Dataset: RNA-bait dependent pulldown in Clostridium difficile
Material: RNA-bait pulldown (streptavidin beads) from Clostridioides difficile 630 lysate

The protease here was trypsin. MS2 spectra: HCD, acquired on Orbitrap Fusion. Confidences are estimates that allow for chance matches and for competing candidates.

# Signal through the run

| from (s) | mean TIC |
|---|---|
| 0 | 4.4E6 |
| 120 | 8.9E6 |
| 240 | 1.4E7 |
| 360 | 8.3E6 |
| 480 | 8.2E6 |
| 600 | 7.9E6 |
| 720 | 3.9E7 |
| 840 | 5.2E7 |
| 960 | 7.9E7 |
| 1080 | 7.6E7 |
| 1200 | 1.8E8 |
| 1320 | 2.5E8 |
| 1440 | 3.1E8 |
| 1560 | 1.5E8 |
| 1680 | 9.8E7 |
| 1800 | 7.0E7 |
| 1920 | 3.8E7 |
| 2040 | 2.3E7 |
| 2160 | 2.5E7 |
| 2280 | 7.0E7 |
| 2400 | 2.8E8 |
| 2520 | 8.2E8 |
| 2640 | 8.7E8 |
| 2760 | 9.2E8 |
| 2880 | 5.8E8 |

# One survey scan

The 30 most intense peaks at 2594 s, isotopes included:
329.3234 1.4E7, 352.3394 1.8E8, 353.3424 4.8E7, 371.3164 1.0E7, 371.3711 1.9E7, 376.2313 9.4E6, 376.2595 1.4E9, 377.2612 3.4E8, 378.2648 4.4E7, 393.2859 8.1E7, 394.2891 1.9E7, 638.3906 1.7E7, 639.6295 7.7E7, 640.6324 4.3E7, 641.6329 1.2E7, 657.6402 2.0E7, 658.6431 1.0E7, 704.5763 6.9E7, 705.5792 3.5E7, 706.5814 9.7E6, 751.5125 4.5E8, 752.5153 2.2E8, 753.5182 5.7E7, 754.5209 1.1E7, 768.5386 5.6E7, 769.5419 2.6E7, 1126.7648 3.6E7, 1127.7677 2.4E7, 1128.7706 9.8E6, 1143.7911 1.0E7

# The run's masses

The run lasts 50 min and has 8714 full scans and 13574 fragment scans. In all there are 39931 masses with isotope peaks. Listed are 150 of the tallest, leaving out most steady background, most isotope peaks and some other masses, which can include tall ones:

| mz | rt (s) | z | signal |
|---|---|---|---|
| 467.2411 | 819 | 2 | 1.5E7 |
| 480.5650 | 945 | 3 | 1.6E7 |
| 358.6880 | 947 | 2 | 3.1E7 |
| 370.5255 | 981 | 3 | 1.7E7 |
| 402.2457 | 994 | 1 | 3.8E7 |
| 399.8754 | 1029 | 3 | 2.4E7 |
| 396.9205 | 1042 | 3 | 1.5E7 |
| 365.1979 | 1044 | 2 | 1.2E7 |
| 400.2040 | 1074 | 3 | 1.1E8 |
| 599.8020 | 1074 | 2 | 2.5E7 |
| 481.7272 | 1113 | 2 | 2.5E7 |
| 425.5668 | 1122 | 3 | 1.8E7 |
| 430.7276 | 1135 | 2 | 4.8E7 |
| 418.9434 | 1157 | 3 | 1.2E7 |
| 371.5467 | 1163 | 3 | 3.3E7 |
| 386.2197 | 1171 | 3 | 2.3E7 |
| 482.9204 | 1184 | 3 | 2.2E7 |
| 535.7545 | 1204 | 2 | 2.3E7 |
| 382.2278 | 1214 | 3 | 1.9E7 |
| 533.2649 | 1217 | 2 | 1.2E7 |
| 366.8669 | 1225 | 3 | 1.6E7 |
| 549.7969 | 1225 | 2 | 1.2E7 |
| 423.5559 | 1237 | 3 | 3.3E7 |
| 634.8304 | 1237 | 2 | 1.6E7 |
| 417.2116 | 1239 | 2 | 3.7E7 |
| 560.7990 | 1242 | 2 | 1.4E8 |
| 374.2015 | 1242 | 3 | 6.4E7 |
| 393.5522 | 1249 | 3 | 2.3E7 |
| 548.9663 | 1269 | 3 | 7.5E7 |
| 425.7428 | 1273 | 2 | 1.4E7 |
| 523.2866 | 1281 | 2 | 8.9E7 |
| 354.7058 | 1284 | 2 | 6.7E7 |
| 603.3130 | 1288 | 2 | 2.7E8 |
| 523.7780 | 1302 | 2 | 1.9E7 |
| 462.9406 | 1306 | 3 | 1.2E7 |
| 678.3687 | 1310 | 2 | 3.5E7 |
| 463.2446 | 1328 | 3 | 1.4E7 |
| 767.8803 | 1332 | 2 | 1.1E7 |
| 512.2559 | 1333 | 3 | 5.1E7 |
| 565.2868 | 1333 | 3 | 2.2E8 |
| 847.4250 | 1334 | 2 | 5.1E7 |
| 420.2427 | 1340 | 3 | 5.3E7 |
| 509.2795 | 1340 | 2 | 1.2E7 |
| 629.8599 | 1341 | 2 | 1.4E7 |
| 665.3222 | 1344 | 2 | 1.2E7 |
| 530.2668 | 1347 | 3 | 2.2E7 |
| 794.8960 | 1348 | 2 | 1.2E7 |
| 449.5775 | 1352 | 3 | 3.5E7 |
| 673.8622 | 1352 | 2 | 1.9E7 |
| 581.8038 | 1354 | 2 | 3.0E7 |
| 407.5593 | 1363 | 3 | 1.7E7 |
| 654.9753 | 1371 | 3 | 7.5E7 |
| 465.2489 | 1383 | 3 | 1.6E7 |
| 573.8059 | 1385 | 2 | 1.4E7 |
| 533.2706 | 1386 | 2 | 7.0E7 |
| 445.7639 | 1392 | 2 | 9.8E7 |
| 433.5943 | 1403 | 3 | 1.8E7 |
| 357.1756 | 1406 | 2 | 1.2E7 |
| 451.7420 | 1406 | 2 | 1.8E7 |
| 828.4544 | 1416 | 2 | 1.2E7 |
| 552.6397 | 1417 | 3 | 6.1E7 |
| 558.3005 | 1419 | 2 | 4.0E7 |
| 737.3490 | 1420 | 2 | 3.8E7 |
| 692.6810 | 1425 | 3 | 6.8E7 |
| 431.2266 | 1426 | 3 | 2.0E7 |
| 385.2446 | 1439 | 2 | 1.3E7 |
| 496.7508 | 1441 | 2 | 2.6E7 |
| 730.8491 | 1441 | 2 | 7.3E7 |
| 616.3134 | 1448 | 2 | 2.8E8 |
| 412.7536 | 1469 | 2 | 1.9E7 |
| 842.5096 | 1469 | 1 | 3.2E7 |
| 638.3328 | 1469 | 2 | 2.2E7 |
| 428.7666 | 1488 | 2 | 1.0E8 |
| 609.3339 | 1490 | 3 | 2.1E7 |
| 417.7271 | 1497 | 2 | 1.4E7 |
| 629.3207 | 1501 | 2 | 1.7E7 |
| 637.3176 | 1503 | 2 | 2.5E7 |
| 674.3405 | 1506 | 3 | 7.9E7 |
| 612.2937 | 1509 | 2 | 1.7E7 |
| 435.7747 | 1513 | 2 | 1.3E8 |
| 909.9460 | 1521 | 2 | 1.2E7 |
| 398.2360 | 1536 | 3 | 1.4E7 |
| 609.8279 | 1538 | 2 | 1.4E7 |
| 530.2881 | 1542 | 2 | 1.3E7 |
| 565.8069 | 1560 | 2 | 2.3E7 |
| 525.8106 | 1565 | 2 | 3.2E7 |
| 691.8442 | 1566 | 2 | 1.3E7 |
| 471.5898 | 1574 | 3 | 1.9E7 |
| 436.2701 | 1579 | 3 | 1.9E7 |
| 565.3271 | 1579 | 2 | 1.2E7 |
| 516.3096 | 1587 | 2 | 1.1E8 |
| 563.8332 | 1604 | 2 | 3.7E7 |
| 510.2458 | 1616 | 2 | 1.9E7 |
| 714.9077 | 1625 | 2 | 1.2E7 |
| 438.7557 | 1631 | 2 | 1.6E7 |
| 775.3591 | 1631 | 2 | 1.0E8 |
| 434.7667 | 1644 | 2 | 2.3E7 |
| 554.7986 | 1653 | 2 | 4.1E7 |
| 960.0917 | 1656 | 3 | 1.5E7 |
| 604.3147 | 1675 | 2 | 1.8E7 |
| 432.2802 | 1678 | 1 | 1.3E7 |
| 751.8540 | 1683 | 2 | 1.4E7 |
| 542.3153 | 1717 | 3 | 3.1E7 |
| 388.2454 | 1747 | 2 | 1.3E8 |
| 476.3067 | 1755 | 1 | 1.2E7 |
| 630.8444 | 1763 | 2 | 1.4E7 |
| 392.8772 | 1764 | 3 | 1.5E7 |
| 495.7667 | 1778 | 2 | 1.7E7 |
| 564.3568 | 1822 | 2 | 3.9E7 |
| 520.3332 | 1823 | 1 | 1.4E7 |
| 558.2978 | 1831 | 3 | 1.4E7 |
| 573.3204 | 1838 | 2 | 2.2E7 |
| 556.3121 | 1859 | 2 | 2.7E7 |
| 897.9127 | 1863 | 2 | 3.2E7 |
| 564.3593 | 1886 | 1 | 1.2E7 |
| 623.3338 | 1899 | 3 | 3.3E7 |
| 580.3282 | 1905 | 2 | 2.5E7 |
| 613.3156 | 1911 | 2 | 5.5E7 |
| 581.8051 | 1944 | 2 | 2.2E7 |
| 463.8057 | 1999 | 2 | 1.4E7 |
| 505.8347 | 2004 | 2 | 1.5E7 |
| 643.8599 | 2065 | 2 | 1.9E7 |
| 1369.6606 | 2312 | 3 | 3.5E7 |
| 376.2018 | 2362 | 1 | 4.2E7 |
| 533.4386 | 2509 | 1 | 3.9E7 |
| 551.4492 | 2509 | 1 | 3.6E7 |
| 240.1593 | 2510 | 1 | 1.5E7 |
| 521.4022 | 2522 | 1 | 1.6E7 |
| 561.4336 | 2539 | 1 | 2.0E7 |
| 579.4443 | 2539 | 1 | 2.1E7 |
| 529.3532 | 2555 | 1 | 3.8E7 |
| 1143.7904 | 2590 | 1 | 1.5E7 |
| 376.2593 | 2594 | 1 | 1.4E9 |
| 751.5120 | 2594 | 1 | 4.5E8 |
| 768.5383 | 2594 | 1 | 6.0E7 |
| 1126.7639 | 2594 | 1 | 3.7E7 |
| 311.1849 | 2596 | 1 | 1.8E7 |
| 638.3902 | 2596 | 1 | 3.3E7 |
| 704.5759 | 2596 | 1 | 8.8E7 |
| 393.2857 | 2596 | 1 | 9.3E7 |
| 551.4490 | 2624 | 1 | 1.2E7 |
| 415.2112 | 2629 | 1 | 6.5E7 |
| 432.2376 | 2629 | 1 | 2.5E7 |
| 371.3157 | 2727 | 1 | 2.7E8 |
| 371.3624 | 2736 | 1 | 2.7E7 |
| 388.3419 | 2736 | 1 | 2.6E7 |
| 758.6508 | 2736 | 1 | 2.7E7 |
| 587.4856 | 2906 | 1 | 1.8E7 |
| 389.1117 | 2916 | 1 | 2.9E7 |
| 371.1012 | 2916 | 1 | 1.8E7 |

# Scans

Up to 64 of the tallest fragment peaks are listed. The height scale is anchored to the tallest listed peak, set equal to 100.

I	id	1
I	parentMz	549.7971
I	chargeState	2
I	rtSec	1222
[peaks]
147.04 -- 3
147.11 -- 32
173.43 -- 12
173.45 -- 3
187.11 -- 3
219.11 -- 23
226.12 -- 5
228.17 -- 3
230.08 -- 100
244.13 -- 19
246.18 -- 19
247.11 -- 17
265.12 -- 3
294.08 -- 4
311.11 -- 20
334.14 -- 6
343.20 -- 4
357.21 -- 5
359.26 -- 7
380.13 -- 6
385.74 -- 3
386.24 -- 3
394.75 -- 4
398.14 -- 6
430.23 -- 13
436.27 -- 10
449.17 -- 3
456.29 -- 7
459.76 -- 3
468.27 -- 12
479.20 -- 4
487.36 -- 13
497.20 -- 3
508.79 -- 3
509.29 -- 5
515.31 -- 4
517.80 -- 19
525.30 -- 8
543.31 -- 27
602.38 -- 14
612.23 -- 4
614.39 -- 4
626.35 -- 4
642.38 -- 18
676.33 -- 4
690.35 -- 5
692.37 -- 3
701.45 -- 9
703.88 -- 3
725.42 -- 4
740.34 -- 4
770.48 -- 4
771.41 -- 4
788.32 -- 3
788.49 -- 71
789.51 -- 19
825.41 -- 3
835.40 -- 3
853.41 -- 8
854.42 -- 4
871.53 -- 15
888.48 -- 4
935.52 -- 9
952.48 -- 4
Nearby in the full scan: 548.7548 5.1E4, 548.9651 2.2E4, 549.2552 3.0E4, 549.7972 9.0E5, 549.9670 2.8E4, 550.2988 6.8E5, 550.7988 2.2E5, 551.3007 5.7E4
Annotated peaks: y1 at 147.11, y2 at 246.18, y3 at 359.26, y4 at 487.36, y5 at 602.38, y6 at 701.45, y7 at 788.49, y7++ at 394.75, y8 at 935.52, y8++ at 468.27, b2 at 311.11, b3 at 398.14, b4 at 497.20, b5 at 612.23, b6 at 740.34, b7 at 853.41, b8 at 952.48, y2-H2O at 228.17, y7-H2O at 770.48, y7-H2O++ at 385.74, y8-CH4SO at 871.53, y8-NH3++ at 459.76, b2-CH4SO at 247.11, b3-CH4SO at 334.14, b3-H2O at 380.13, b4-H2O at 479.20, b6-CH4SO at 676.33, b7-H2O at 835.40, b8-CH4SO at 888.48, a7 at 825.41, p-CH4SO++ at 517.80, int. VDK at 343.20, int. DKI at 357.21, int. SVDK at 430.23
Putative peptide: YM(+15.99)SVDKIVK
Estimated confidence: confident
From: Electron transfer flavoprotein small subunit (etfB1, Q188I4)

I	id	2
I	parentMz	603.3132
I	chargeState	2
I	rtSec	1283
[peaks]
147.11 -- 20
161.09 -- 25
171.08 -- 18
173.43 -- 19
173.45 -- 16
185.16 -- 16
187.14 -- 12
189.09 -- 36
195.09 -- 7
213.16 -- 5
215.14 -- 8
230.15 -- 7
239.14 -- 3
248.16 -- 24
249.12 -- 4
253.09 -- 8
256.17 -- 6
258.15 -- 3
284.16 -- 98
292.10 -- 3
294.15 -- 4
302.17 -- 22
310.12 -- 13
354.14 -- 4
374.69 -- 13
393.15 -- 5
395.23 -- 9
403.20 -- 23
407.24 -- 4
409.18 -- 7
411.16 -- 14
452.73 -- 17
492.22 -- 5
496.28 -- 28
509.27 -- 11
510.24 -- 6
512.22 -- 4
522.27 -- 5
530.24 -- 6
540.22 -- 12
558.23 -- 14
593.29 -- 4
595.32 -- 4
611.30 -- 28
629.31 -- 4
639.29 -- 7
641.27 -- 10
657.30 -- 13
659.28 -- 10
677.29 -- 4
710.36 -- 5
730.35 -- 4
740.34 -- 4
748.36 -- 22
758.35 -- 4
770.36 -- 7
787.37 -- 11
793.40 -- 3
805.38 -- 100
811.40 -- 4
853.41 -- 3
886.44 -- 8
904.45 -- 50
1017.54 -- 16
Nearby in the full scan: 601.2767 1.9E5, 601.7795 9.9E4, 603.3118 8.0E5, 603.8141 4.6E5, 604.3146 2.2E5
Annotated peaks: y1 at 147.11, y2 at 248.16, y3 at 395.23, y4 at 496.28, y5 at 611.30, y6 at 748.36, y6++ at 374.69, y7 at 805.38, y7++ at 403.20, y8 at 904.45, y8++ at 452.73, y9 at 1017.54, y9++ at 509.27, b2 at 189.09, b3 at 302.17, b6 at 595.32, b7 at 710.36, b8 at 811.40, y2-H2O at 230.15, y5-H2O at 593.29, y6-H2O at 730.35, y7-H2O at 787.37, y8-H2O at 886.44, b2-H2O at 171.08, b3-H2O at 284.16, a2 at 161.09, int. LV-CO at 185.16, int. TL-CO at 187.14, int. GH at 195.09, int. LV at 213.16, int. TL at 215.14, int. TF at 249.12, int. HD at 253.09, int. VGH at 294.15, int. GHD at 310.12, int. HDT at 354.14, int. LVGH at 407.24, int. VGHD at 409.18, int. GHDT at 411.16
Putative peptide: STLVGHDTFTK
Estimated confidence: confident
From: Streptavidin (P22629, Streptomyces avidinii), a common contaminant

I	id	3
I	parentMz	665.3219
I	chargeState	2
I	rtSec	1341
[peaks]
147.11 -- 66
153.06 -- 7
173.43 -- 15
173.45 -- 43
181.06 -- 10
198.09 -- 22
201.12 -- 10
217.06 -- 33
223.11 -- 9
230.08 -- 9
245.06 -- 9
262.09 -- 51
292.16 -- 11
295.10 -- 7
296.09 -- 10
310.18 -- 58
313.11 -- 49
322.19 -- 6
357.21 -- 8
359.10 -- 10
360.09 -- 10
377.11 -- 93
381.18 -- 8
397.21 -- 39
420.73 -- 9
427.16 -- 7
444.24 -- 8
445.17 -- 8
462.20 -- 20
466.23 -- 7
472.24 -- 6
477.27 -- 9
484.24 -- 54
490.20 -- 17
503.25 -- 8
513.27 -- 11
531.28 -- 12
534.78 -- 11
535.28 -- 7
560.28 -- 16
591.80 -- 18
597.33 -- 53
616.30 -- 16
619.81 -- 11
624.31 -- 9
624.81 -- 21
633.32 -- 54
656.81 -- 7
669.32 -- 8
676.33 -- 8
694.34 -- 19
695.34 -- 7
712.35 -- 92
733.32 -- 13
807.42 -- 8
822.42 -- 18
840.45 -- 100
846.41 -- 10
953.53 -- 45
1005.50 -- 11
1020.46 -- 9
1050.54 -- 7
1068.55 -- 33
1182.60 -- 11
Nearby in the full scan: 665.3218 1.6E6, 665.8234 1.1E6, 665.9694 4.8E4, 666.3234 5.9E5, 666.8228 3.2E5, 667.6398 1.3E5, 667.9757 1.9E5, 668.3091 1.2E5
Annotated peaks: y1 at 147.11, y2 at 310.18, y3 at 397.21, y4 at 484.24, y5 at 597.33, y6 at 712.35, y7 at 840.45, y7++ at 420.73, y8 at 953.53, y8++ at 477.27, y9 at 1068.55, y9++ at 534.78, y10 at 1182.60, y10++ at 591.80, b2 at 262.09, b3 at 377.11, b4 at 490.20, b6 at 733.32, b7 at 846.41, b9 at 1020.46, y2-H2O at 292.16, y4-H2O at 466.23, y6-H2O at 694.34, y7-H2O at 822.42, y9-H2O at 1050.54, b2-CH4SO at 198.09, b2-NH3 at 245.06, b3-CH4SO at 313.11, b3-H2O at 359.10, b3-NH3 at 360.09, b6-CH4SO at 669.32, a4 at 462.20, p-CH4SO++ at 633.32, p-NH3++ at 656.81, int. LS at 201.12, int. ND at 230.08, int. DIK at 357.21, int. KDLS at 444.24, int. DIKD at 472.24
Putative peptide: M(+15.99)NDIKDLSSYK
Estimated confidence: confident
From: Alpha-subunit of electron transfer flavoprotein (etfA1, Q188I8)

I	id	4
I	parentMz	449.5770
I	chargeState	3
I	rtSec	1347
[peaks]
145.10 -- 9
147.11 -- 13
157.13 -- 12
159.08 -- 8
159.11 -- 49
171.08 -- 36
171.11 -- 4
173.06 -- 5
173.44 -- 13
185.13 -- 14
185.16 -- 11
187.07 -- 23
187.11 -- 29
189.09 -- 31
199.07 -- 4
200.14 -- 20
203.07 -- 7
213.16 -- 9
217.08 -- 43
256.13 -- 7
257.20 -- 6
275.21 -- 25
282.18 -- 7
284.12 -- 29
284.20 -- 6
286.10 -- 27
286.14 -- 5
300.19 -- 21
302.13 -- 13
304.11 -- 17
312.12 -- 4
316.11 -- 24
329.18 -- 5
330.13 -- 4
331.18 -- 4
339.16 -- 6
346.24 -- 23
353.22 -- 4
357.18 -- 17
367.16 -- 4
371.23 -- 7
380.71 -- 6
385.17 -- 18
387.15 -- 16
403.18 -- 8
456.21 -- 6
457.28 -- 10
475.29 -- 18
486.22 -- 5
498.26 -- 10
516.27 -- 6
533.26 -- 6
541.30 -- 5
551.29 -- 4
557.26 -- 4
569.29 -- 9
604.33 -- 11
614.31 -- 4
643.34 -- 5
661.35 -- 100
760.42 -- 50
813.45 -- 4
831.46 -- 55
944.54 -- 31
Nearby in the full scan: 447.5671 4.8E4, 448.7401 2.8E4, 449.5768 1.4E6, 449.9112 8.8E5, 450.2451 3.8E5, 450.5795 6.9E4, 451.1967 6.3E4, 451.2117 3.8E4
Annotated peaks: y1 at 147.11, y2 at 275.21, y3 at 346.24, y4 at 475.29, y5 at 604.33, y6 at 661.35, y6++ at 331.18, y7 at 760.42, y7++ at 380.71, y8 at 831.46, y9 at 944.54, b2 at 217.08, b3 at 304.11, b4 at 403.18, b5 at 516.27, y2-H2O at 257.20, y4-H2O at 457.28, y6-H2O at 643.34, y8-H2O at 813.45, b2-H2O at 199.07, b3-H2O at 286.10, b4-H2O at 385.17, b5-H2O at 498.26, b6-H2O at 569.29, a2 at 189.09, int. LA-CO at 157.13, int. GE-CO at 159.08, int. SV-CO at 159.11, int. AV at 171.11, int. LA at 185.13, int. VL-CO at 185.16, int. GE at 187.07, int. SV at 187.11, int. AK at 200.14, int. DS at 203.07, int. VL at 213.16, int. SVL-H2O at 282.18, int. DSV-H2O at 284.12, int. VLA at 284.20, int. VGE at 286.14, int. SVL at 300.19, int. DSV at 302.13, int. EEA-H2O at 312.12, int. GEE at 316.11, int. EAK at 329.18, int. EEA at 330.13, int. AVGE at 357.18, int. SVLA at 371.23
Putative peptide: TDSVLAVGEEAKK
Estimated confidence: confident
From: Cell shape-determining protein MreB (mreB1, Q18CM0)

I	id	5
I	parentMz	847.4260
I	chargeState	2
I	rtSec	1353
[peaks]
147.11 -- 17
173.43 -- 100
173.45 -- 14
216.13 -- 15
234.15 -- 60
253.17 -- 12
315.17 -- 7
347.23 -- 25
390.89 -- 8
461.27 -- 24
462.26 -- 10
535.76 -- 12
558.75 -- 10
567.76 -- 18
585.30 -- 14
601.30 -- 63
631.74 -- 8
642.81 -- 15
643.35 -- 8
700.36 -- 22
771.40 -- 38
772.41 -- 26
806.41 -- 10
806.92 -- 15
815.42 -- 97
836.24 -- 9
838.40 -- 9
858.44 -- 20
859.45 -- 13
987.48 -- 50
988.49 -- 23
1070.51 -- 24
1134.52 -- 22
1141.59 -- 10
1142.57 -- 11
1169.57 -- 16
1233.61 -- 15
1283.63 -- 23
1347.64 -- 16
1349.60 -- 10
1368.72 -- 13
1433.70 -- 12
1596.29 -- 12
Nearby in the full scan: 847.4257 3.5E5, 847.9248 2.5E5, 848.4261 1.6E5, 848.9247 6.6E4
Annotated peaks: y1 at 147.11, y2 at 234.15, y3 at 347.23, y4 at 461.27, b5 at 601.30, b6 at 700.36, b7 at 771.40, b8 at 858.44, b9 at 987.48, b10 at 1134.52, b10++ at 567.76, b12 at 1347.64, y2-H2O at 216.13, y8-CH4SO at 859.45, b2-NH3 at 253.17, b10-CH4SO at 1070.51, b10-H2O++ at 558.75, b12-CH4SO at 1283.63, p-CH4SO++ at 815.42, int. NLS at 315.17
Putative peptide: IRDTDVASEM(+15.99)VNLSK
Estimated confidence: confident
From: Flagellin (fliC, Q18CX7)

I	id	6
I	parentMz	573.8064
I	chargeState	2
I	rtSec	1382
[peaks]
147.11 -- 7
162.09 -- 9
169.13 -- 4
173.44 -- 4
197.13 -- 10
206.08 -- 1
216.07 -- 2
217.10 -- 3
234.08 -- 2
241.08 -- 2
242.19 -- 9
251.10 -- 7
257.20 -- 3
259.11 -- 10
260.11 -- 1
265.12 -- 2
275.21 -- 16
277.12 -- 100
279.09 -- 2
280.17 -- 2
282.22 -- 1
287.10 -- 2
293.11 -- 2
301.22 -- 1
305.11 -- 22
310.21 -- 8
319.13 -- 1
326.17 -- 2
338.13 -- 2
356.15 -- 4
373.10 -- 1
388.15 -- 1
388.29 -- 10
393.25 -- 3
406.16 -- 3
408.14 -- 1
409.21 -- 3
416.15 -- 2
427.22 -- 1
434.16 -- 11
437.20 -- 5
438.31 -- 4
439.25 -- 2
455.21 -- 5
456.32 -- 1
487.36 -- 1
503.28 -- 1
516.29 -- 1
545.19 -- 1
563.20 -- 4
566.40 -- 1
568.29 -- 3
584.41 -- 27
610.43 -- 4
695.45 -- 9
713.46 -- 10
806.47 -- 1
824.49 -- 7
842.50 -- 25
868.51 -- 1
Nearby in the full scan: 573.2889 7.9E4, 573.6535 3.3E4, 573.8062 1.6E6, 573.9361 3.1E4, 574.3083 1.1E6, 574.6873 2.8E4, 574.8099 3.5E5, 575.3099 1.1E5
Annotated peaks: y1 at 147.11, y2 at 275.21, y3 at 388.29, y4 at 487.36, y5 at 584.41, y6 at 713.46, y7 at 842.50, y8++ at 503.28, b2 at 305.11, b3 at 434.16, b4 at 563.20, y2-H2O at 257.20, y6-H2O at 695.45, y7-H2O at 824.49, b2-H2O at 287.10, b3-H2O at 416.15, b4-H2O at 545.19, a2 at 277.12, a3 at 406.16, int. PV-CO at 169.13, int. PV at 197.13, int. IK at 242.19, int. YE-CO at 265.12, int. YE at 293.11, int. PVI at 310.21, int. EPV at 326.17, int. EEP-H2O at 338.13, int. EEP at 356.15, int. PVIK at 438.31, int. EPVI at 439.25, int. EEPV at 455.21
Putative peptide: (+26.02)-DYEEPVIKK
Estimated confidence: leaning
From: D-2-hydroxyacid dehydrogenase (NAD(+)) (ldhA, Q5U922), if the peptide is right

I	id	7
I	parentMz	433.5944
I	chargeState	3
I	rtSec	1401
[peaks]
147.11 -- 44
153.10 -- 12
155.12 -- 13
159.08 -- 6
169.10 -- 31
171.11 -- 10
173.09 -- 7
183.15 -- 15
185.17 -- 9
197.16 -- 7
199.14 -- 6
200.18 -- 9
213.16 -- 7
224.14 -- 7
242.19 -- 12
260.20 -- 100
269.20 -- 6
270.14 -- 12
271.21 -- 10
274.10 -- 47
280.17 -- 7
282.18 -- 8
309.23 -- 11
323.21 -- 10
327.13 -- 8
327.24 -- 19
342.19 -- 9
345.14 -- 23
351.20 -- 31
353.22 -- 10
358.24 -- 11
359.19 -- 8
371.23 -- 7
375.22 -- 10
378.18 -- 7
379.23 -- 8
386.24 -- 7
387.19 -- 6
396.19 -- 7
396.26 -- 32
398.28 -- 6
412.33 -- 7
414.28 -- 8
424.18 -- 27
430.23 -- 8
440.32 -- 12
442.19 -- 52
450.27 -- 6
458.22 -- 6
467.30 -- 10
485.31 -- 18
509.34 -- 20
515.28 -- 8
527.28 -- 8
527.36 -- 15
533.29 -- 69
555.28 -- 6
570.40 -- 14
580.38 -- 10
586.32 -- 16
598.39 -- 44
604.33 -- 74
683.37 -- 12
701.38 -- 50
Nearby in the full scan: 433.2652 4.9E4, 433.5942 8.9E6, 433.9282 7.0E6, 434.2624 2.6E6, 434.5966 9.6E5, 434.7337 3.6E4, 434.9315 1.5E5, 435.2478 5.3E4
Annotated peaks: y1 at 147.11, y2 at 260.20, y3 at 375.22, y5 at 533.29, y6 at 604.33, y7 at 701.38, y7++ at 351.20, y9++ at 430.23, b3 at 327.24, b4 at 440.32, b5 at 527.36, b6 at 598.39, y2-H2O at 242.19, y5-H2O at 515.28, y6-H2O at 586.32, y7-H2O at 683.37, y7-H2O++ at 342.19, b3-H2O at 309.23, b3-H2O++ at 155.12, b5-H2O at 509.34, b6-H2O at 580.38, a2 at 200.18, a4 at 412.33, a6 at 570.40, int. SA at 159.08, int. AP at 169.10, int. AT at 173.09, int. VI-CO at 185.17, int. VV at 199.14, int. VI at 213.16, int. PAT at 270.14, int. TGD at 274.10, int. ATGD at 345.14, int. VISA at 371.23, int. TGDL at 387.19, int. PATGD at 442.19, int. PATGDL at 555.28
Putative peptide: KVVISAPATGDLK
Estimated confidence: confident
From: Glyceraldehyde-3-phosphate dehydrogenase (gapA, Q181T9)

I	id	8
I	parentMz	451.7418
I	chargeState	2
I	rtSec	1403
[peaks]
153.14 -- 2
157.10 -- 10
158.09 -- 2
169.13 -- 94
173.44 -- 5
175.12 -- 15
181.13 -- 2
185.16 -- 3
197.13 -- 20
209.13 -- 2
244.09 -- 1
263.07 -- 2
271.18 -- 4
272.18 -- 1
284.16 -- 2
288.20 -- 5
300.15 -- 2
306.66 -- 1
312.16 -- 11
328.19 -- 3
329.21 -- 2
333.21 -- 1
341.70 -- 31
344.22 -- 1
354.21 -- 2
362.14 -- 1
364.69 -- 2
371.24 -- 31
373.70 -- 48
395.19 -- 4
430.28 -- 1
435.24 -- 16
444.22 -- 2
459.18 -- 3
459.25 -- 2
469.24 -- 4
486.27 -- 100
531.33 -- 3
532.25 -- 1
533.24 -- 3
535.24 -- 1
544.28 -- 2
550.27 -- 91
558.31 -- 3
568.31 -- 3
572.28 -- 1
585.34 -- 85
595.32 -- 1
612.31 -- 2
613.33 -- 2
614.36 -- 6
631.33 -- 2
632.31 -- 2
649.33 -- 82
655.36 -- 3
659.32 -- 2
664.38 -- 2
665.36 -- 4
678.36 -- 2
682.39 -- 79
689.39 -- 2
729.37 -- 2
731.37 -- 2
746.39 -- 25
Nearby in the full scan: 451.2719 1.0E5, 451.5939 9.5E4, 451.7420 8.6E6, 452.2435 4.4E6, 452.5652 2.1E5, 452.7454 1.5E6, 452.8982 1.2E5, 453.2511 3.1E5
Annotated peaks: y1 at 175.12, y2 at 288.20, y3 at 435.24, y4 at 550.27, y5 at 649.33, y6 at 746.39, y6++ at 373.70, b2 at 157.10, y1-NH3 at 158.09, y2-NH3 at 271.18, y3-CH4SO at 371.24, y4-CH4SO at 486.27, y4-H2O at 532.25, y4-NH3 at 533.24, y5-CH4SO at 585.34, y5-H2O at 631.33, y6-CH4SO at 682.39, y6-CH4SO++ at 341.70, y6-H2O++ at 364.69, int. PVD at 312.16, int. VDM(+15.99) at 362.14, int. PVDM(+15.99)L at 572.28
Putative peptide: GVPVDM(+15.99)LR
Estimated confidence: confident
From: Fructose-1,6-bisphosphate aldolase (fba, Q188J1)

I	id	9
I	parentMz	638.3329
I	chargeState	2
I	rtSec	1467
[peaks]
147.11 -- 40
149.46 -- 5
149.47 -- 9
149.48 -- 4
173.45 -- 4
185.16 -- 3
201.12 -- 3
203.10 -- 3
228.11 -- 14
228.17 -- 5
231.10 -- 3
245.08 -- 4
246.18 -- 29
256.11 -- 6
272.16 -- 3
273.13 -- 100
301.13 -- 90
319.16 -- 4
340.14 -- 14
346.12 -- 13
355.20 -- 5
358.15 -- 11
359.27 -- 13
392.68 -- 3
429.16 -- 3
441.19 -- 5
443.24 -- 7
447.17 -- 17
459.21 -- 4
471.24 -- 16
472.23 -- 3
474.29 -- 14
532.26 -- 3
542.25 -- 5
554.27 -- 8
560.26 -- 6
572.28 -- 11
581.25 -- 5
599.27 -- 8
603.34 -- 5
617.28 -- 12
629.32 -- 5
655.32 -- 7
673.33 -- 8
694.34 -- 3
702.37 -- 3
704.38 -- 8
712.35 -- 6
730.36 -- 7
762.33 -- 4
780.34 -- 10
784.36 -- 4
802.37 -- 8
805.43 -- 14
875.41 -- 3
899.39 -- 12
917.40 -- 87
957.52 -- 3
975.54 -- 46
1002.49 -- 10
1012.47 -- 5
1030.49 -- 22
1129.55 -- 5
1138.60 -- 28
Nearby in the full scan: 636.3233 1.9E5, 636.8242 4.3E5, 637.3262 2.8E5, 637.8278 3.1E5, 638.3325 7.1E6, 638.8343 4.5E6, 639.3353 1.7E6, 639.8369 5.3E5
Annotated peaks: y1 at 147.11, y2 at 246.18, y3 at 359.27, y4 at 474.29, y5 at 603.34, y6 at 704.38, y7 at 805.43, y9 at 975.54, y10 at 1138.60, b2 at 301.13, b3 at 358.15, b4 at 471.24, b5 at 572.28, b6 at 673.33, b7 at 802.37, b8 at 917.40, b8++ at 459.21, b9 at 1030.49, b10 at 1129.55, y2-H2O at 228.17, y9-H2O at 957.52, b3-H2O at 340.14, b5-H2O at 554.27, b6-H2O at 655.32, b7-H2O at 784.36, b7-H2O++ at 392.68, b8-H2O at 899.39, b9-H2O at 1012.47, a2 at 273.13, a4 at 443.24, a9 at 1002.49, int. TT at 203.10, int. TE at 231.10, int. ED at 245.08, int. GLT at 272.16, int. TED at 346.12, int. TTED at 447.17
Putative peptide: HYGLTTEDIVK
Estimated confidence: confident
From: Transketolase, central and C-terminal (Sedoheptulose-7-phosphate:D-glyceraldehyde-3-phosphate glycolaldehydetransferase) (tkt', Q185J5)

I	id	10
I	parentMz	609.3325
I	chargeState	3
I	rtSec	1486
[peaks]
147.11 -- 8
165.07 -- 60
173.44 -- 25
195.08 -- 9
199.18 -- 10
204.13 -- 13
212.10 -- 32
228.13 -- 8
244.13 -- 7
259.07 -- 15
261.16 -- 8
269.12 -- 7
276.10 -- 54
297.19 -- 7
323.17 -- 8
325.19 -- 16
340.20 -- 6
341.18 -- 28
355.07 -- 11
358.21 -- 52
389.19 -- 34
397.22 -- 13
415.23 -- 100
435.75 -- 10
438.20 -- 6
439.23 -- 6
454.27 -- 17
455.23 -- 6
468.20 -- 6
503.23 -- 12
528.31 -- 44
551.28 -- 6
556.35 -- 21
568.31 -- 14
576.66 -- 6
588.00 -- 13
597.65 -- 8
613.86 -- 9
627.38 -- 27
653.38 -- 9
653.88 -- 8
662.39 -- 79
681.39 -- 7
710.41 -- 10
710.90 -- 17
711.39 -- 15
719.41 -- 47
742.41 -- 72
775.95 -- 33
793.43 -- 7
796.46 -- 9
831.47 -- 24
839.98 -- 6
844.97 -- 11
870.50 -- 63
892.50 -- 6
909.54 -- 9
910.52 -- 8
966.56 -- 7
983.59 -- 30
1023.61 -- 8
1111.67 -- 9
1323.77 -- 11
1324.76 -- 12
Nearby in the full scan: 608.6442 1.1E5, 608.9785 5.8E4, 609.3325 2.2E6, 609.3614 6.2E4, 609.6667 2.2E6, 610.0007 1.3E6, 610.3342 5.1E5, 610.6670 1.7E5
Annotated peaks: y1 at 147.11, y2 at 204.13, y3 at 261.16, y4 at 358.21, y5 at 415.23, y6 at 528.31, y7 at 627.38, y8 at 742.41, y9 at 870.50, y9++ at 435.75, y10 at 983.59, y11 at 1111.67, y11++ at 556.35, y12++ at 613.86, y13 at 1323.77, y13++ at 662.39, y14++ at 719.41, y15++ at 775.95, y16++ at 839.98, b2 at 276.10, b3 at 389.19, b4 at 503.23, y3-NH3 at 244.13, y4-H2O at 340.20, y4-NH3 at 341.18, y10-NH3 at 966.56, y13-H2O++ at 653.38, y13-NH3++ at 653.88, y14-H2O++ at 710.41, y16-NH3++ at 831.47, b2-CH4SO at 212.10, b2-NH3 at 259.07, b3-CH4SO at 325.19, b4-CH4SO at 439.23, p-CH4SO+++ at 588.00, int. IN at 228.13, int. GPGG at 269.12, int. PDKI at 454.27, int. NPDK at 455.23, y14-H2O++ isotope at 710.90, y13 isotope at 1324.76
Putative peptide: M(+15.99)QINPDKIKDVIGPGGK
Estimated confidence: confident
From: Polyribonucleotide nucleotidyltransferase (pnp, Q18BI4)

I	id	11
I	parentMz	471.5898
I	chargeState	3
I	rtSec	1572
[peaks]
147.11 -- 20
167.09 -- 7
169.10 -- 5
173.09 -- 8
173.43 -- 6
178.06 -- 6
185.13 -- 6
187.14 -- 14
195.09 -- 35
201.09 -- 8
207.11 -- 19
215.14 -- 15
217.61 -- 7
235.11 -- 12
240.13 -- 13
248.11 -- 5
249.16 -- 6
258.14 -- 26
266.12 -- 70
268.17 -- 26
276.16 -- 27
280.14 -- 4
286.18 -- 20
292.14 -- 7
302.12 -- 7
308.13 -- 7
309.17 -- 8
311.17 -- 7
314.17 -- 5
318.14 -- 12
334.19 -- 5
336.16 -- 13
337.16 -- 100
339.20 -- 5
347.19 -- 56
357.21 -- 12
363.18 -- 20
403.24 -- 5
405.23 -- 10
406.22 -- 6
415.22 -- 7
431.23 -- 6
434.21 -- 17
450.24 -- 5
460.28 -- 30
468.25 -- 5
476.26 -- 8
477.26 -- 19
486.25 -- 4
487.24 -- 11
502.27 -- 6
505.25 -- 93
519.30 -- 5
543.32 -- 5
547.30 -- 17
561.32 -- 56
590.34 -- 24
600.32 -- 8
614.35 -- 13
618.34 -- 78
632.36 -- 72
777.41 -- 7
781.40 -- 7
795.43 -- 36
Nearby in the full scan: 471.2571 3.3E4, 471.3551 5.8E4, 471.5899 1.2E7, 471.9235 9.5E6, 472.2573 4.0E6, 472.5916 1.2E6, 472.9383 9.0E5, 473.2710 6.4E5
Annotated peaks: y1 at 147.11, y2 at 276.16, y3 at 347.19, y4 at 460.28, y5 at 561.32, y6 at 632.36, y7 at 795.43, b2 at 195.09, b3 at 266.12, b4 at 337.16, b5 at 434.21, b5++ at 217.61, b6 at 505.25, b7 at 618.34, b8 at 781.40, y2-H2O at 258.14, y5-H2O at 543.32, y6-H2O at 614.35, y7-H2O at 777.41, b3-H2O at 248.11, b6-H2O at 487.24, b7-H2O at 600.32, b10-H2O++ at 468.25, a2 at 167.09, a4 at 309.17, a5 at 406.22, a6 at 477.26, a7 at 590.34, int. AP at 169.10, int. AT at 173.09, int. AL at 185.13, int. TL-CO at 187.14, int. AE at 201.09, int. YA-CO at 207.11, int. TL at 215.14, int. YA at 235.11, int. AAP at 240.13, int. ATL-H2O at 268.17, int. HAA at 280.14, int. ATL at 286.18, int. AAPA at 311.17, int. LAE at 314.17, int. YAT-H2O at 318.14, int. YAT at 336.16, int. ATLA at 357.21, int. TLAE at 415.22
Putative peptide: GHAAPALYATLAEK
Estimated confidence: confident
From: Transketolase, N-terminal (Sedoheptulose-7-phosphate:D-glyceraldehyde-3-phosphate glycolaldehydetransferase) (tkt1, Q185J6)

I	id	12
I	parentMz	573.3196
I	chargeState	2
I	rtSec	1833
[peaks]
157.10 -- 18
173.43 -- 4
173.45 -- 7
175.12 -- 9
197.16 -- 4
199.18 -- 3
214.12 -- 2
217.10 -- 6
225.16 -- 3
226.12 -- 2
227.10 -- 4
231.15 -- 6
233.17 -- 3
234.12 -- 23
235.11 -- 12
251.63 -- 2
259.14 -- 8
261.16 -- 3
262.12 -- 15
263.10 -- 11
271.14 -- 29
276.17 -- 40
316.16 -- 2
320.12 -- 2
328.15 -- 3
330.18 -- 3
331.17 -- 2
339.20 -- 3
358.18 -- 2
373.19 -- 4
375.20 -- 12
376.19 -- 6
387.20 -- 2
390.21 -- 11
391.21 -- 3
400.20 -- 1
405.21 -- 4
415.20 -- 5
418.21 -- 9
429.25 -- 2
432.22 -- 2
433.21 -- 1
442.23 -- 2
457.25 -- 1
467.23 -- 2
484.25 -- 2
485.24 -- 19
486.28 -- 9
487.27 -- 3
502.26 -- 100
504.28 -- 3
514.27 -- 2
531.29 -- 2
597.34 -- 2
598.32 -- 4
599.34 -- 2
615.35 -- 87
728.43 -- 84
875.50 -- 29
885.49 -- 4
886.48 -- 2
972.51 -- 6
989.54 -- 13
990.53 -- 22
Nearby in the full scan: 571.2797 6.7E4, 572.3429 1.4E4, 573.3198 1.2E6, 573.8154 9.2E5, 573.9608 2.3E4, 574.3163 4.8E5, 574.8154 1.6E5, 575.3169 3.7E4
Annotated peaks: y1 at 175.12, y2 at 276.17, y3 at 405.21, y4 at 502.26, y5 at 615.35, y6 at 728.43, y7 at 875.50, y8 at 989.54, b2 at 157.10, b3 at 271.14, b4 at 418.21, b5 at 531.29, y2-NH3 at 259.14, y3-H2O at 387.20, y4-H2O at 484.25, y4-NH3 at 485.24, y5-H2O at 597.34, y5-NH3 at 598.32, y7-H2O++ at 429.25, y8-NH3 at 972.51, b4-H2O at 400.20, b5-NH3 at 514.27, a4 at 390.21, int. VN at 214.12, int. PE at 227.10, int. FI-CO at 233.17, int. NF-CO at 234.12, int. FI at 261.16, int. NF at 262.12, int. PET at 328.15, int. NFI at 375.20
Putative peptide: GVNFIIPETR
Estimated confidence: confident
From: 2-hydroxyisocaproyl-CoA dehydratase activator (hadI, Q5U925)

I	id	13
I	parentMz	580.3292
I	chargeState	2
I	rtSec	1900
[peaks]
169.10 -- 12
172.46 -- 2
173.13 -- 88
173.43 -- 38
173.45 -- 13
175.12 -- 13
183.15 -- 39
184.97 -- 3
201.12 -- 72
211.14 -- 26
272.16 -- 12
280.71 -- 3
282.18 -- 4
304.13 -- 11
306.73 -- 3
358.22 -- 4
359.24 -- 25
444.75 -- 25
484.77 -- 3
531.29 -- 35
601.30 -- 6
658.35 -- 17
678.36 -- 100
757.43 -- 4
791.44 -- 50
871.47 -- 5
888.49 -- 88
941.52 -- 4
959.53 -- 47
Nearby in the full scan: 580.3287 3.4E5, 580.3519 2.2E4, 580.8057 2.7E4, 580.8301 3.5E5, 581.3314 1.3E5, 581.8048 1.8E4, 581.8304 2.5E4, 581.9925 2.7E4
Annotated peaks: y1 at 175.12, y3 at 359.24, y5 at 531.29, y6 at 678.36, y7 at 791.44, y8 at 888.49, y8++ at 444.75, y9 at 959.53, b2 at 201.12, b3 at 272.16, y8-NH3 at 871.47, y9-H2O at 941.52, a2 at 173.13, int. AP at 169.10, int. PL-CO at 183.15, int. PL at 211.14, int. APL at 282.18, int. PLF at 358.22, int. PLFGDA at 601.30
Putative peptide: TVAPLFGDAIR
Estimated confidence: confident
From: Ribose-phosphate pyrophosphokinase (prs, Q181B3)

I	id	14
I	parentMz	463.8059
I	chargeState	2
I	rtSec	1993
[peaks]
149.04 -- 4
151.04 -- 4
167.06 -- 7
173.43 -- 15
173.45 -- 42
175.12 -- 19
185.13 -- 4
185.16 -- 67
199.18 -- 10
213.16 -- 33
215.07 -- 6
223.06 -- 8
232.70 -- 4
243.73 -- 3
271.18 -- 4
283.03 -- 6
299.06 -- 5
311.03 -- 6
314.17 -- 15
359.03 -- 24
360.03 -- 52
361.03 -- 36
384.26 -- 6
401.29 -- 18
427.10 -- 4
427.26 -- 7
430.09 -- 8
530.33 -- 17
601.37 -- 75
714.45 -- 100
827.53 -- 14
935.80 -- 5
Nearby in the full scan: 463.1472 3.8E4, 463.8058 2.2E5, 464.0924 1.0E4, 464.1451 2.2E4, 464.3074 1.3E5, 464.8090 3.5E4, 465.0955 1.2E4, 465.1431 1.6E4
Annotated peaks: y1 at 175.12, y3 at 401.29, y4 at 530.33, y5 at 601.37, y6 at 714.45, y7 at 827.53, b2 at 213.16, y2-NH3 at 271.18, y3-NH3 at 384.26, a2 at 185.16, int. IA at 185.13, int. IAE at 314.17
Putative peptide: VLIAELIR
Estimated confidence: confident
From: GTPase Era (era, Q182C3)

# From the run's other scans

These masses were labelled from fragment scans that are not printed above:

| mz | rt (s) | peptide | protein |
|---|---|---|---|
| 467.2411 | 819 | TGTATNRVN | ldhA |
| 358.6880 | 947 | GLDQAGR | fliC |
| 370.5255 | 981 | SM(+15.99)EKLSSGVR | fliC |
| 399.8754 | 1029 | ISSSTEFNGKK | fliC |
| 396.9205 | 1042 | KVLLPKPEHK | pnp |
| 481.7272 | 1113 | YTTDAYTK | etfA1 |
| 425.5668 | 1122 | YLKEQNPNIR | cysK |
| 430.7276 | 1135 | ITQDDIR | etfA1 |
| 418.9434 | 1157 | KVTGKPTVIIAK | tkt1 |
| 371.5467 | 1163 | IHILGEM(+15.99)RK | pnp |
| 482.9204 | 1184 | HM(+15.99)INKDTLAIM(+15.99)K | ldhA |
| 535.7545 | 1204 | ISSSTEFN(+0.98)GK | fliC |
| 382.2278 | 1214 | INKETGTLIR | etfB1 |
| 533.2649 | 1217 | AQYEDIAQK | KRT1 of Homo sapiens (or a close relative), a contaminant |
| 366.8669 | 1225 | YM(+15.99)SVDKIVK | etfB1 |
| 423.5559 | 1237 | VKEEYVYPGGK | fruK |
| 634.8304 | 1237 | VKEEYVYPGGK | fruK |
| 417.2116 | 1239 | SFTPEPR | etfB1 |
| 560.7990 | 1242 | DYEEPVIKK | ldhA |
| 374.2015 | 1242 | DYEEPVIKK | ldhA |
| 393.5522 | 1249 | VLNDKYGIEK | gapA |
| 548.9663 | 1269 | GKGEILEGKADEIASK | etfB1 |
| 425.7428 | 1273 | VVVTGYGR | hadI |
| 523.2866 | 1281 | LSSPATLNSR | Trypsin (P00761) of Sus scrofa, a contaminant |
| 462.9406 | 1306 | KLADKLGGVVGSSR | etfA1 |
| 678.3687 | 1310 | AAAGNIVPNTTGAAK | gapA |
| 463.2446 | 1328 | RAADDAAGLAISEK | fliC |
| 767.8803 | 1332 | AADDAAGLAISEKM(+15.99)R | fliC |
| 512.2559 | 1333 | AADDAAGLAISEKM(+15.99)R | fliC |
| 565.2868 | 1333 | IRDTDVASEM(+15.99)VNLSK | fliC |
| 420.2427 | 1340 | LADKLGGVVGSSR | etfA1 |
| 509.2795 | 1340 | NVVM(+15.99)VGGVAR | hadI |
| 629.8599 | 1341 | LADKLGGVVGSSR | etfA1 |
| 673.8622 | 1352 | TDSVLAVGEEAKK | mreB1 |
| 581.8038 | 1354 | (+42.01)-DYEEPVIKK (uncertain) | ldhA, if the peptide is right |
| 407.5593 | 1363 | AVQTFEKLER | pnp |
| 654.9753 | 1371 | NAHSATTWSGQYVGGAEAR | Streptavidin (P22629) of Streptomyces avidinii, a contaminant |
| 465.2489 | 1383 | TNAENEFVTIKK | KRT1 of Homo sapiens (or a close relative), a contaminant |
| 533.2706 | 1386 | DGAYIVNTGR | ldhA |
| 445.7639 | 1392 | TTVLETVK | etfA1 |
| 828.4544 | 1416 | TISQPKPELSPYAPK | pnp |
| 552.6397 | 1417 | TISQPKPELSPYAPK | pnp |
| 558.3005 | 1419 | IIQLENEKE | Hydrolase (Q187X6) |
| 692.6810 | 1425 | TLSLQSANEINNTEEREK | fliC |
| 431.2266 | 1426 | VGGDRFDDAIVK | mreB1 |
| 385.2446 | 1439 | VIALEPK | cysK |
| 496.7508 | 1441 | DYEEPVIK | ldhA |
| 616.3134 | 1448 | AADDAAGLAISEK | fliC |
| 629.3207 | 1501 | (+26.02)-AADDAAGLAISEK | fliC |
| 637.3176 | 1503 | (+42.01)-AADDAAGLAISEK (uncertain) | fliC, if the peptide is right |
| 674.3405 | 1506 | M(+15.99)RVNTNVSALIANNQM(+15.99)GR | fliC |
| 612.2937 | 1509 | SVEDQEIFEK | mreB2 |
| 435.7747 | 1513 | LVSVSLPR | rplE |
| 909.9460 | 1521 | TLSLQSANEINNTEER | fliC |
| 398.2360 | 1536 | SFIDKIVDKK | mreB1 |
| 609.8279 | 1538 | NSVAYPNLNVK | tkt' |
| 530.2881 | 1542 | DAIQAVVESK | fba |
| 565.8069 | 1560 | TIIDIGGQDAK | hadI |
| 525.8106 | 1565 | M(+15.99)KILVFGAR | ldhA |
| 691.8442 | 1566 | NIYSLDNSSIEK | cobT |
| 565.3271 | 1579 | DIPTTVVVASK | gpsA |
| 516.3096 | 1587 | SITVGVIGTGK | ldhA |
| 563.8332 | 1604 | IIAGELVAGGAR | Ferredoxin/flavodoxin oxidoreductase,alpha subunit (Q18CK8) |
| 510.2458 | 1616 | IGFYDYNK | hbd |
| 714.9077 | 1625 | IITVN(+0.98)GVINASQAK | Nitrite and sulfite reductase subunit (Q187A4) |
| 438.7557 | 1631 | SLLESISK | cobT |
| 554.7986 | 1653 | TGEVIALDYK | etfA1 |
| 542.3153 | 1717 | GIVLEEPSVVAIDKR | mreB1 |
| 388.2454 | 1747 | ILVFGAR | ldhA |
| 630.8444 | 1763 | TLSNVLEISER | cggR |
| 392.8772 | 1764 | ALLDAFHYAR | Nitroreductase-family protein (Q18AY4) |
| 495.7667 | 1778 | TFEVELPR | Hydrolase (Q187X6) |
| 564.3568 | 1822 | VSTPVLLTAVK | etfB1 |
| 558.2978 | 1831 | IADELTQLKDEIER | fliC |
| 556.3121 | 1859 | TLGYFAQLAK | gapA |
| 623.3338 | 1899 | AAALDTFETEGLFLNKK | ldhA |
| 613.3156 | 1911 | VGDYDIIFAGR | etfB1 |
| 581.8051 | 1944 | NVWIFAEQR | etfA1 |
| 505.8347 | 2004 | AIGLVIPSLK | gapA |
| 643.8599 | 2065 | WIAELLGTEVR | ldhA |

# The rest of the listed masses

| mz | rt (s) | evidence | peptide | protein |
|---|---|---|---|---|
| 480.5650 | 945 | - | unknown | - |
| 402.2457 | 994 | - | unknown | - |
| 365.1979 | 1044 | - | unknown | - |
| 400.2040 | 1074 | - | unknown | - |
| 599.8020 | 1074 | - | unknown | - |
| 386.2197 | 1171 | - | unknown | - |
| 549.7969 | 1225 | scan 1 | YM(+15.99)SVDKIVK | etfB1 |
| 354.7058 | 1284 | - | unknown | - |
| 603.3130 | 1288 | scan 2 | STLVGHDTFTK | Streptavidin (P22629) of Streptomyces avidinii, a contaminant |
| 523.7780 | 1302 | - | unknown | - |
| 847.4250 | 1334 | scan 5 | IRDTDVASEM(+15.99)VNLSK | fliC |
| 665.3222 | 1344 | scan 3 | M(+15.99)NDIKDLSSYK | etfA1 |
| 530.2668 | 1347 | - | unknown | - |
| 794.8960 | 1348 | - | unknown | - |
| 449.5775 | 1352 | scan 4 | TDSVLAVGEEAKK | mreB1 |
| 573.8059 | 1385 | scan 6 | (+26.02)-DYEEPVIKK (uncertain) | ldhA, if the peptide is right |
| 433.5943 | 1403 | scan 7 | KVVISAPATGDLK | gapA |
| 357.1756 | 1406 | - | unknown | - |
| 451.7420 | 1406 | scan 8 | GVPVDM(+15.99)LR | fba |
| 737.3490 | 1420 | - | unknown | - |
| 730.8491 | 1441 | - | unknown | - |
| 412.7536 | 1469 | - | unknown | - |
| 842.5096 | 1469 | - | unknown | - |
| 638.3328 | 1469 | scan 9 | HYGLTTEDIVK | tkt' |
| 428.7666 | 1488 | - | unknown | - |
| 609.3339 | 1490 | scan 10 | M(+15.99)QINPDKIKDVIGPGGK | pnp |
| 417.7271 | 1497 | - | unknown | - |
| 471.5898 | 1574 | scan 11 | GHAAPALYATLAEK | tkt1 |
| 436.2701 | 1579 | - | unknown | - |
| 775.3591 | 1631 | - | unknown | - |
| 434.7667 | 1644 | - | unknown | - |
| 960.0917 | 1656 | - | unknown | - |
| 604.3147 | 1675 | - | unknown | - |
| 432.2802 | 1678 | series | probably a PEG-type polymer or detergent, in a series 44.026 Da apart in neutral mass | - |
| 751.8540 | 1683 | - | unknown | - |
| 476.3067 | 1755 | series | probably a PEG-type polymer or detergent, in a series 44.026 Da apart in neutral mass | - |
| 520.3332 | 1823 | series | probably a PEG-type polymer or detergent, in a series 44.026 Da apart in neutral mass | - |
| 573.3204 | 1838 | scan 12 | GVNFIIPETR | hadI |
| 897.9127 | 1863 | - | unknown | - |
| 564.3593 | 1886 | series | probably a PEG-type polymer or detergent, in a series 44.026 Da apart in neutral mass | - |
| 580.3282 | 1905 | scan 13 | TVAPLFGDAIR | prs |
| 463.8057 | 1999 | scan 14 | VLIAELIR | era |
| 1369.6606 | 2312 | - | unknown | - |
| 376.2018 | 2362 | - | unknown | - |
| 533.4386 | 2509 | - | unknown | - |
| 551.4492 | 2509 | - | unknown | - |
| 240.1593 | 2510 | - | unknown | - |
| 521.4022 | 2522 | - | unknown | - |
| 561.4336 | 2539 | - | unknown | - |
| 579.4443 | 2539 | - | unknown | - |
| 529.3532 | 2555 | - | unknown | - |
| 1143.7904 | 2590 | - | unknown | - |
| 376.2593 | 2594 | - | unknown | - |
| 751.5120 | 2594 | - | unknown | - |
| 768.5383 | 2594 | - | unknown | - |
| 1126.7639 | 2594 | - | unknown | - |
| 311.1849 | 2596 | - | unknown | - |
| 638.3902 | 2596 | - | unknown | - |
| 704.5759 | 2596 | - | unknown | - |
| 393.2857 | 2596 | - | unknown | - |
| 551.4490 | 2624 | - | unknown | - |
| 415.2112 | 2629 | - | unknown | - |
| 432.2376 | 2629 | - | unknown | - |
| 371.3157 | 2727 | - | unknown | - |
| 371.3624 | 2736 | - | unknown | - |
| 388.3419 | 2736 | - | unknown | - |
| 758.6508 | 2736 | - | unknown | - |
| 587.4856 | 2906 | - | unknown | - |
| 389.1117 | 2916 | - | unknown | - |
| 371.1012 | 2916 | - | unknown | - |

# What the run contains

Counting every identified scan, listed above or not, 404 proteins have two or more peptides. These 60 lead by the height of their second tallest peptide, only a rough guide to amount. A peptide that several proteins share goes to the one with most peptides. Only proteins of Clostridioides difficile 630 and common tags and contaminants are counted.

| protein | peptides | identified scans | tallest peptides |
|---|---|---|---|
| Flagellin (fliC, Q18CX7) | 25 | 123 | 2.8E8 2.2E8 7.9E7 |
| D-2-hydroxyacid dehydrogenase (NAD(+)) (ldhA, Q5U922) | 31 | 87 | 1.4E8 1.3E8 1.1E8 |
| Trypsin (P00761, Sus scrofa), a common contaminant | 4 | 12 | 7.9E8 8.9E7 4.4E6 |
| Streptavidin (P22629, Streptomyces avidinii), a common contaminant | 8 | 70 | 2.7E8 7.5E7 4.7E6 |
| Electron transfer flavoprotein small subunit (etfB1, Q188I4) | 23 | 49 | 7.5E7 5.5E7 3.9E7 |
| Alpha-subunit of electron transfer flavoprotein (etfA1, Q188I8) | 26 | 64 | 9.8E7 5.3E7 4.8E7 |
| Cell shape-determining protein MreB (mreB1, Q18CM0) | 24 | 51 | 3.5E7 3.1E7 2.0E7 |
| Glyceraldehyde-3-phosphate dehydrogenase (gapA, Q181T9) | 25 | 50 | 3.5E7 2.7E7 2.3E7 |
| 2-hydroxyisocaproyl-CoA dehydratase activator (hadI, Q5U925) | 16 | 27 | 2.3E7 2.2E7 1.4E7 |
| Polyribonucleotide nucleotidyltransferase (pnp, Q18BI4) | 49 | 91 | 3.3E7 2.1E7 1.7E7 |
| Hydrolase (CD630_20080, Q187X6) | 15 | 20 | 4.0E7 1.7E7 1.0E7 |
| Keratin, type II cytoskeletal 1 (KRT1, P04264, Homo sapiens), a common contaminant | 37 | 47 | 1.6E7 1.4E7 1.2E7 |
| Transketolase, central and C-terminal (Sedoheptulose-7-phosphate:D-glyceraldehyde-3-phosphate glycolaldehydetransferase) (tkt', Q185J5) | 16 | 31 | 2.2E7 1.4E7 8.2E6 |
| Cysteine synthase (cysK, Q186F0) | 28 | 49 | 1.8E7 1.3E7 6.1E6 |
| Fructose-1,6-bisphosphate aldolase (fba, Q188J1) | 22 | 42 | 1.8E7 1.3E7 1.0E7 |
| Nicotinate-nucleotide--dimethylbenzimidazole phosphoribosyltransferase (cobT, Q180T6) | 16 | 25 | 1.6E7 1.3E7 6.6E6 |
| Transketolase, N-terminal (Sedoheptulose-7-phosphate:D-glyceraldehyde-3-phosphate glycolaldehydetransferase) (tkt1, Q185J6) | 11 | 19 | 1.9E7 1.2E7 7.3E6 |
| Phosphate butyryltransferase (ptb, Q18CK4) | 24 | 34 | 1.2E7 1.1E7 7.8E6 |
| Ferredoxin/flavodoxin oxidoreductase,alpha subunit (CD630_01160, Q18CK8) | 14 | 29 | 3.7E7 1.1E7 8.5E6 |
| Global transcriptional regulator CodY (codY, Q18BE1) | 18 | 37 | 1.1E7 9.9E6 9.6E6 |
| Ribose-phosphate pyrophosphokinase (prs, Q181B3) | 17 | 32 | 2.5E7 9.8E6 9.4E6 |
| GTPase Era (era, Q182C3) | 20 | 30 | 1.4E7 9.7E6 7.8E6 |
| Tagatose-6-phosphate kinase (fruK, Q185E1) | 22 | 36 | 3.3E7 9.6E6 8.7E6 |
| 3-hydroxybutyryl-CoA dehydrogenase (hbd, P45364) | 10 | 15 | 1.9E7 7.6E6 4.3E6 |
| Transcriptional regulator, SorC family (cggR, Q181U1) | 30 | 48 | 1.4E7 7.3E6 7.0E6 |
| Phosphate acyltransferase (plsX, Q18B41) | 25 | 38 | 7.4E6 7.1E6 6.1E6 |
| Nitrite and sulfite reductase subunit (CD630_17960, Q187A4) | 19 | 37 | 1.2E7 7.1E6 5.9E6 |
| Cell shape-determining protein MreB (mreB2, Q18B05) | 25 | 33 | 1.7E7 7.0E6 6.0E6 |
| Acyl-CoA dehydrogenase, short-chain specific (acdB, Q188I5) | 26 | 40 | 8.1E6 6.9E6 6.5E6 |
| Putative pyruvate, phosphate dikinase regulatory protein (CD630_24110, Q181Z6) | 25 | 38 | 6.6E6 6.4E6 4.9E6 |
| RNA-binding protein KhpB (jag, Q181S9) | 14 | 17 | 7.5E6 6.2E6 2.5E6 |
| Ferredoxin--NADP(+) reductase subunit alpha (CD630_15360, Q18C55) | 21 | 36 | 7.6E6 5.8E6 1.9E6 |
| Keratin, type I cytoskeletal 10 (KRT10, P13645, Homo sapiens), a common contaminant | 23 | 35 | 8.7E6 5.8E6 5.5E6 |
| Iron-sulfur cluster carrier protein (CD630_17300, Q186T9) | 11 | 21 | 7.1E6 5.7E6 4.5E6 |
| Elongation factor Ts (tsf, Q185S9) | 19 | 30 | 6.0E6 5.6E6 4.1E6 |
| Keratin, type I cytoskeletal 9 (KRT9, P35527, Homo sapiens), a common contaminant | 20 | 29 | 6.3E6 5.4E6 4.5E6 |
| DNA-directed RNA polymerase subunit alpha (rpoA, Q18CI5) | 16 | 23 | 7.5E6 5.4E6 1.6E6 |
| Cell division protein FtsZ (ftsZ, Q182X9) | 15 | 24 | 1.1E7 5.3E6 4.5E6 |
| Transcription antiterminator, PTS operon regulator, bglG4 (bglG4, Q184X6) | 10 | 17 | 5.8E6 5.2E6 4.1E6 |
| Electron transfer flavoprotein subunit alpha (etfA3, Q18AQ5) | 16 | 29 | 5.2E6 5.1E6 4.5E6 |
| Precursor of the S-layer proteins (slpA, Q183M8) | 25 | 34 | 5.2E6 4.8E6 3.4E6 |
| Probable nitronate monooxygenase (fabK, Q18B39) | 14 | 18 | 6.8E6 4.8E6 3.1E6 |
| Ribosome biogenesis GTPase A (CD630_12580, Q18BC0) | 18 | 29 | 4.9E6 4.7E6 4.4E6 |
| Aldo/keto reductase putative ferredoxin (CD630_05610, Q189A3) | 13 | 21 | 5.5E6 4.6E6 2.7E6 |
| Ornithine cyclodeaminase (CD630_05440, Q188Y6) | 13 | 20 | 6.1E6 4.6E6 3.4E6 |
| Nitroreductase-family protein (CD630_11250, Q18AY4) | 18 | 31 | 1.5E7 4.5E6 4.0E6 |
| Elongation factor Tu (tuf1, Q18CE4) | 20 | 28 | 4.7E6 4.5E6 3.1E6 |
| Transcriptional regulator, TRAP family (CD630_31580, Q184Z7) | 12 | 16 | 5.3E6 4.4E6 3.0E6 |
| ABC-type transport system, ATP-binding protein (CD630_07850, Q189Y0) | 18 | 28 | 5.5E6 4.2E6 3.2E6 |
| Glycerol-3-phosphate dehydrogenase [NAD(P)+] (gpsA, Q182W5) | 16 | 21 | 1.2E7 4.1E6 3.1E6 |
| Fic family protein (CD630_15420, Q18C64) | 12 | 15 | 7.1E6 4.1E6 3.4E6 |
| Stage 0 sporulation protein A homolog (spo0A, P52938) | 19 | 25 | 6.0E6 4.0E6 2.9E6 |
| Acetyl-coenzyme A carboxylase carboxyl transferase subunit beta (accD, Q187P6) | 13 | 20 | 5.0E6 4.0E6 3.3E6 |
| Transcriptional regulator, LacI family (ccpA, Q18AR8) | 16 | 22 | 6.8E6 3.9E6 3.1E6 |
| ATP synthase gamma chain (atpG, Q180W7) | 24 | 35 | 5.5E6 3.8E6 2.5E6 |
| Keratin, type II cytoskeletal 2 epidermal (KRT2, P35908, Homo sapiens), a common contaminant | 24 | 26 | 6.5E6 3.8E6 3.5E6 |
| tRNA N6-adenosine threonylcarbamoyltransferase (tsaD, Q18CP0) | 13 | 24 | 3.8E6 3.8E6 3.4E6 |
| asparaginase (ansB, Q182K2) | 11 | 18 | 3.9E6 3.8E6 1.8E6 |
| Molybdopterin molybdenumtransferase (CD630_20690, Q188D6) | 10 | 15 | 5.7E6 3.5E6 1.9E6 |
| Porphobilinogen deaminase (hemC, Q180R9) | 9 | 12 | 3.6E6 3.4E6 1.7E6 |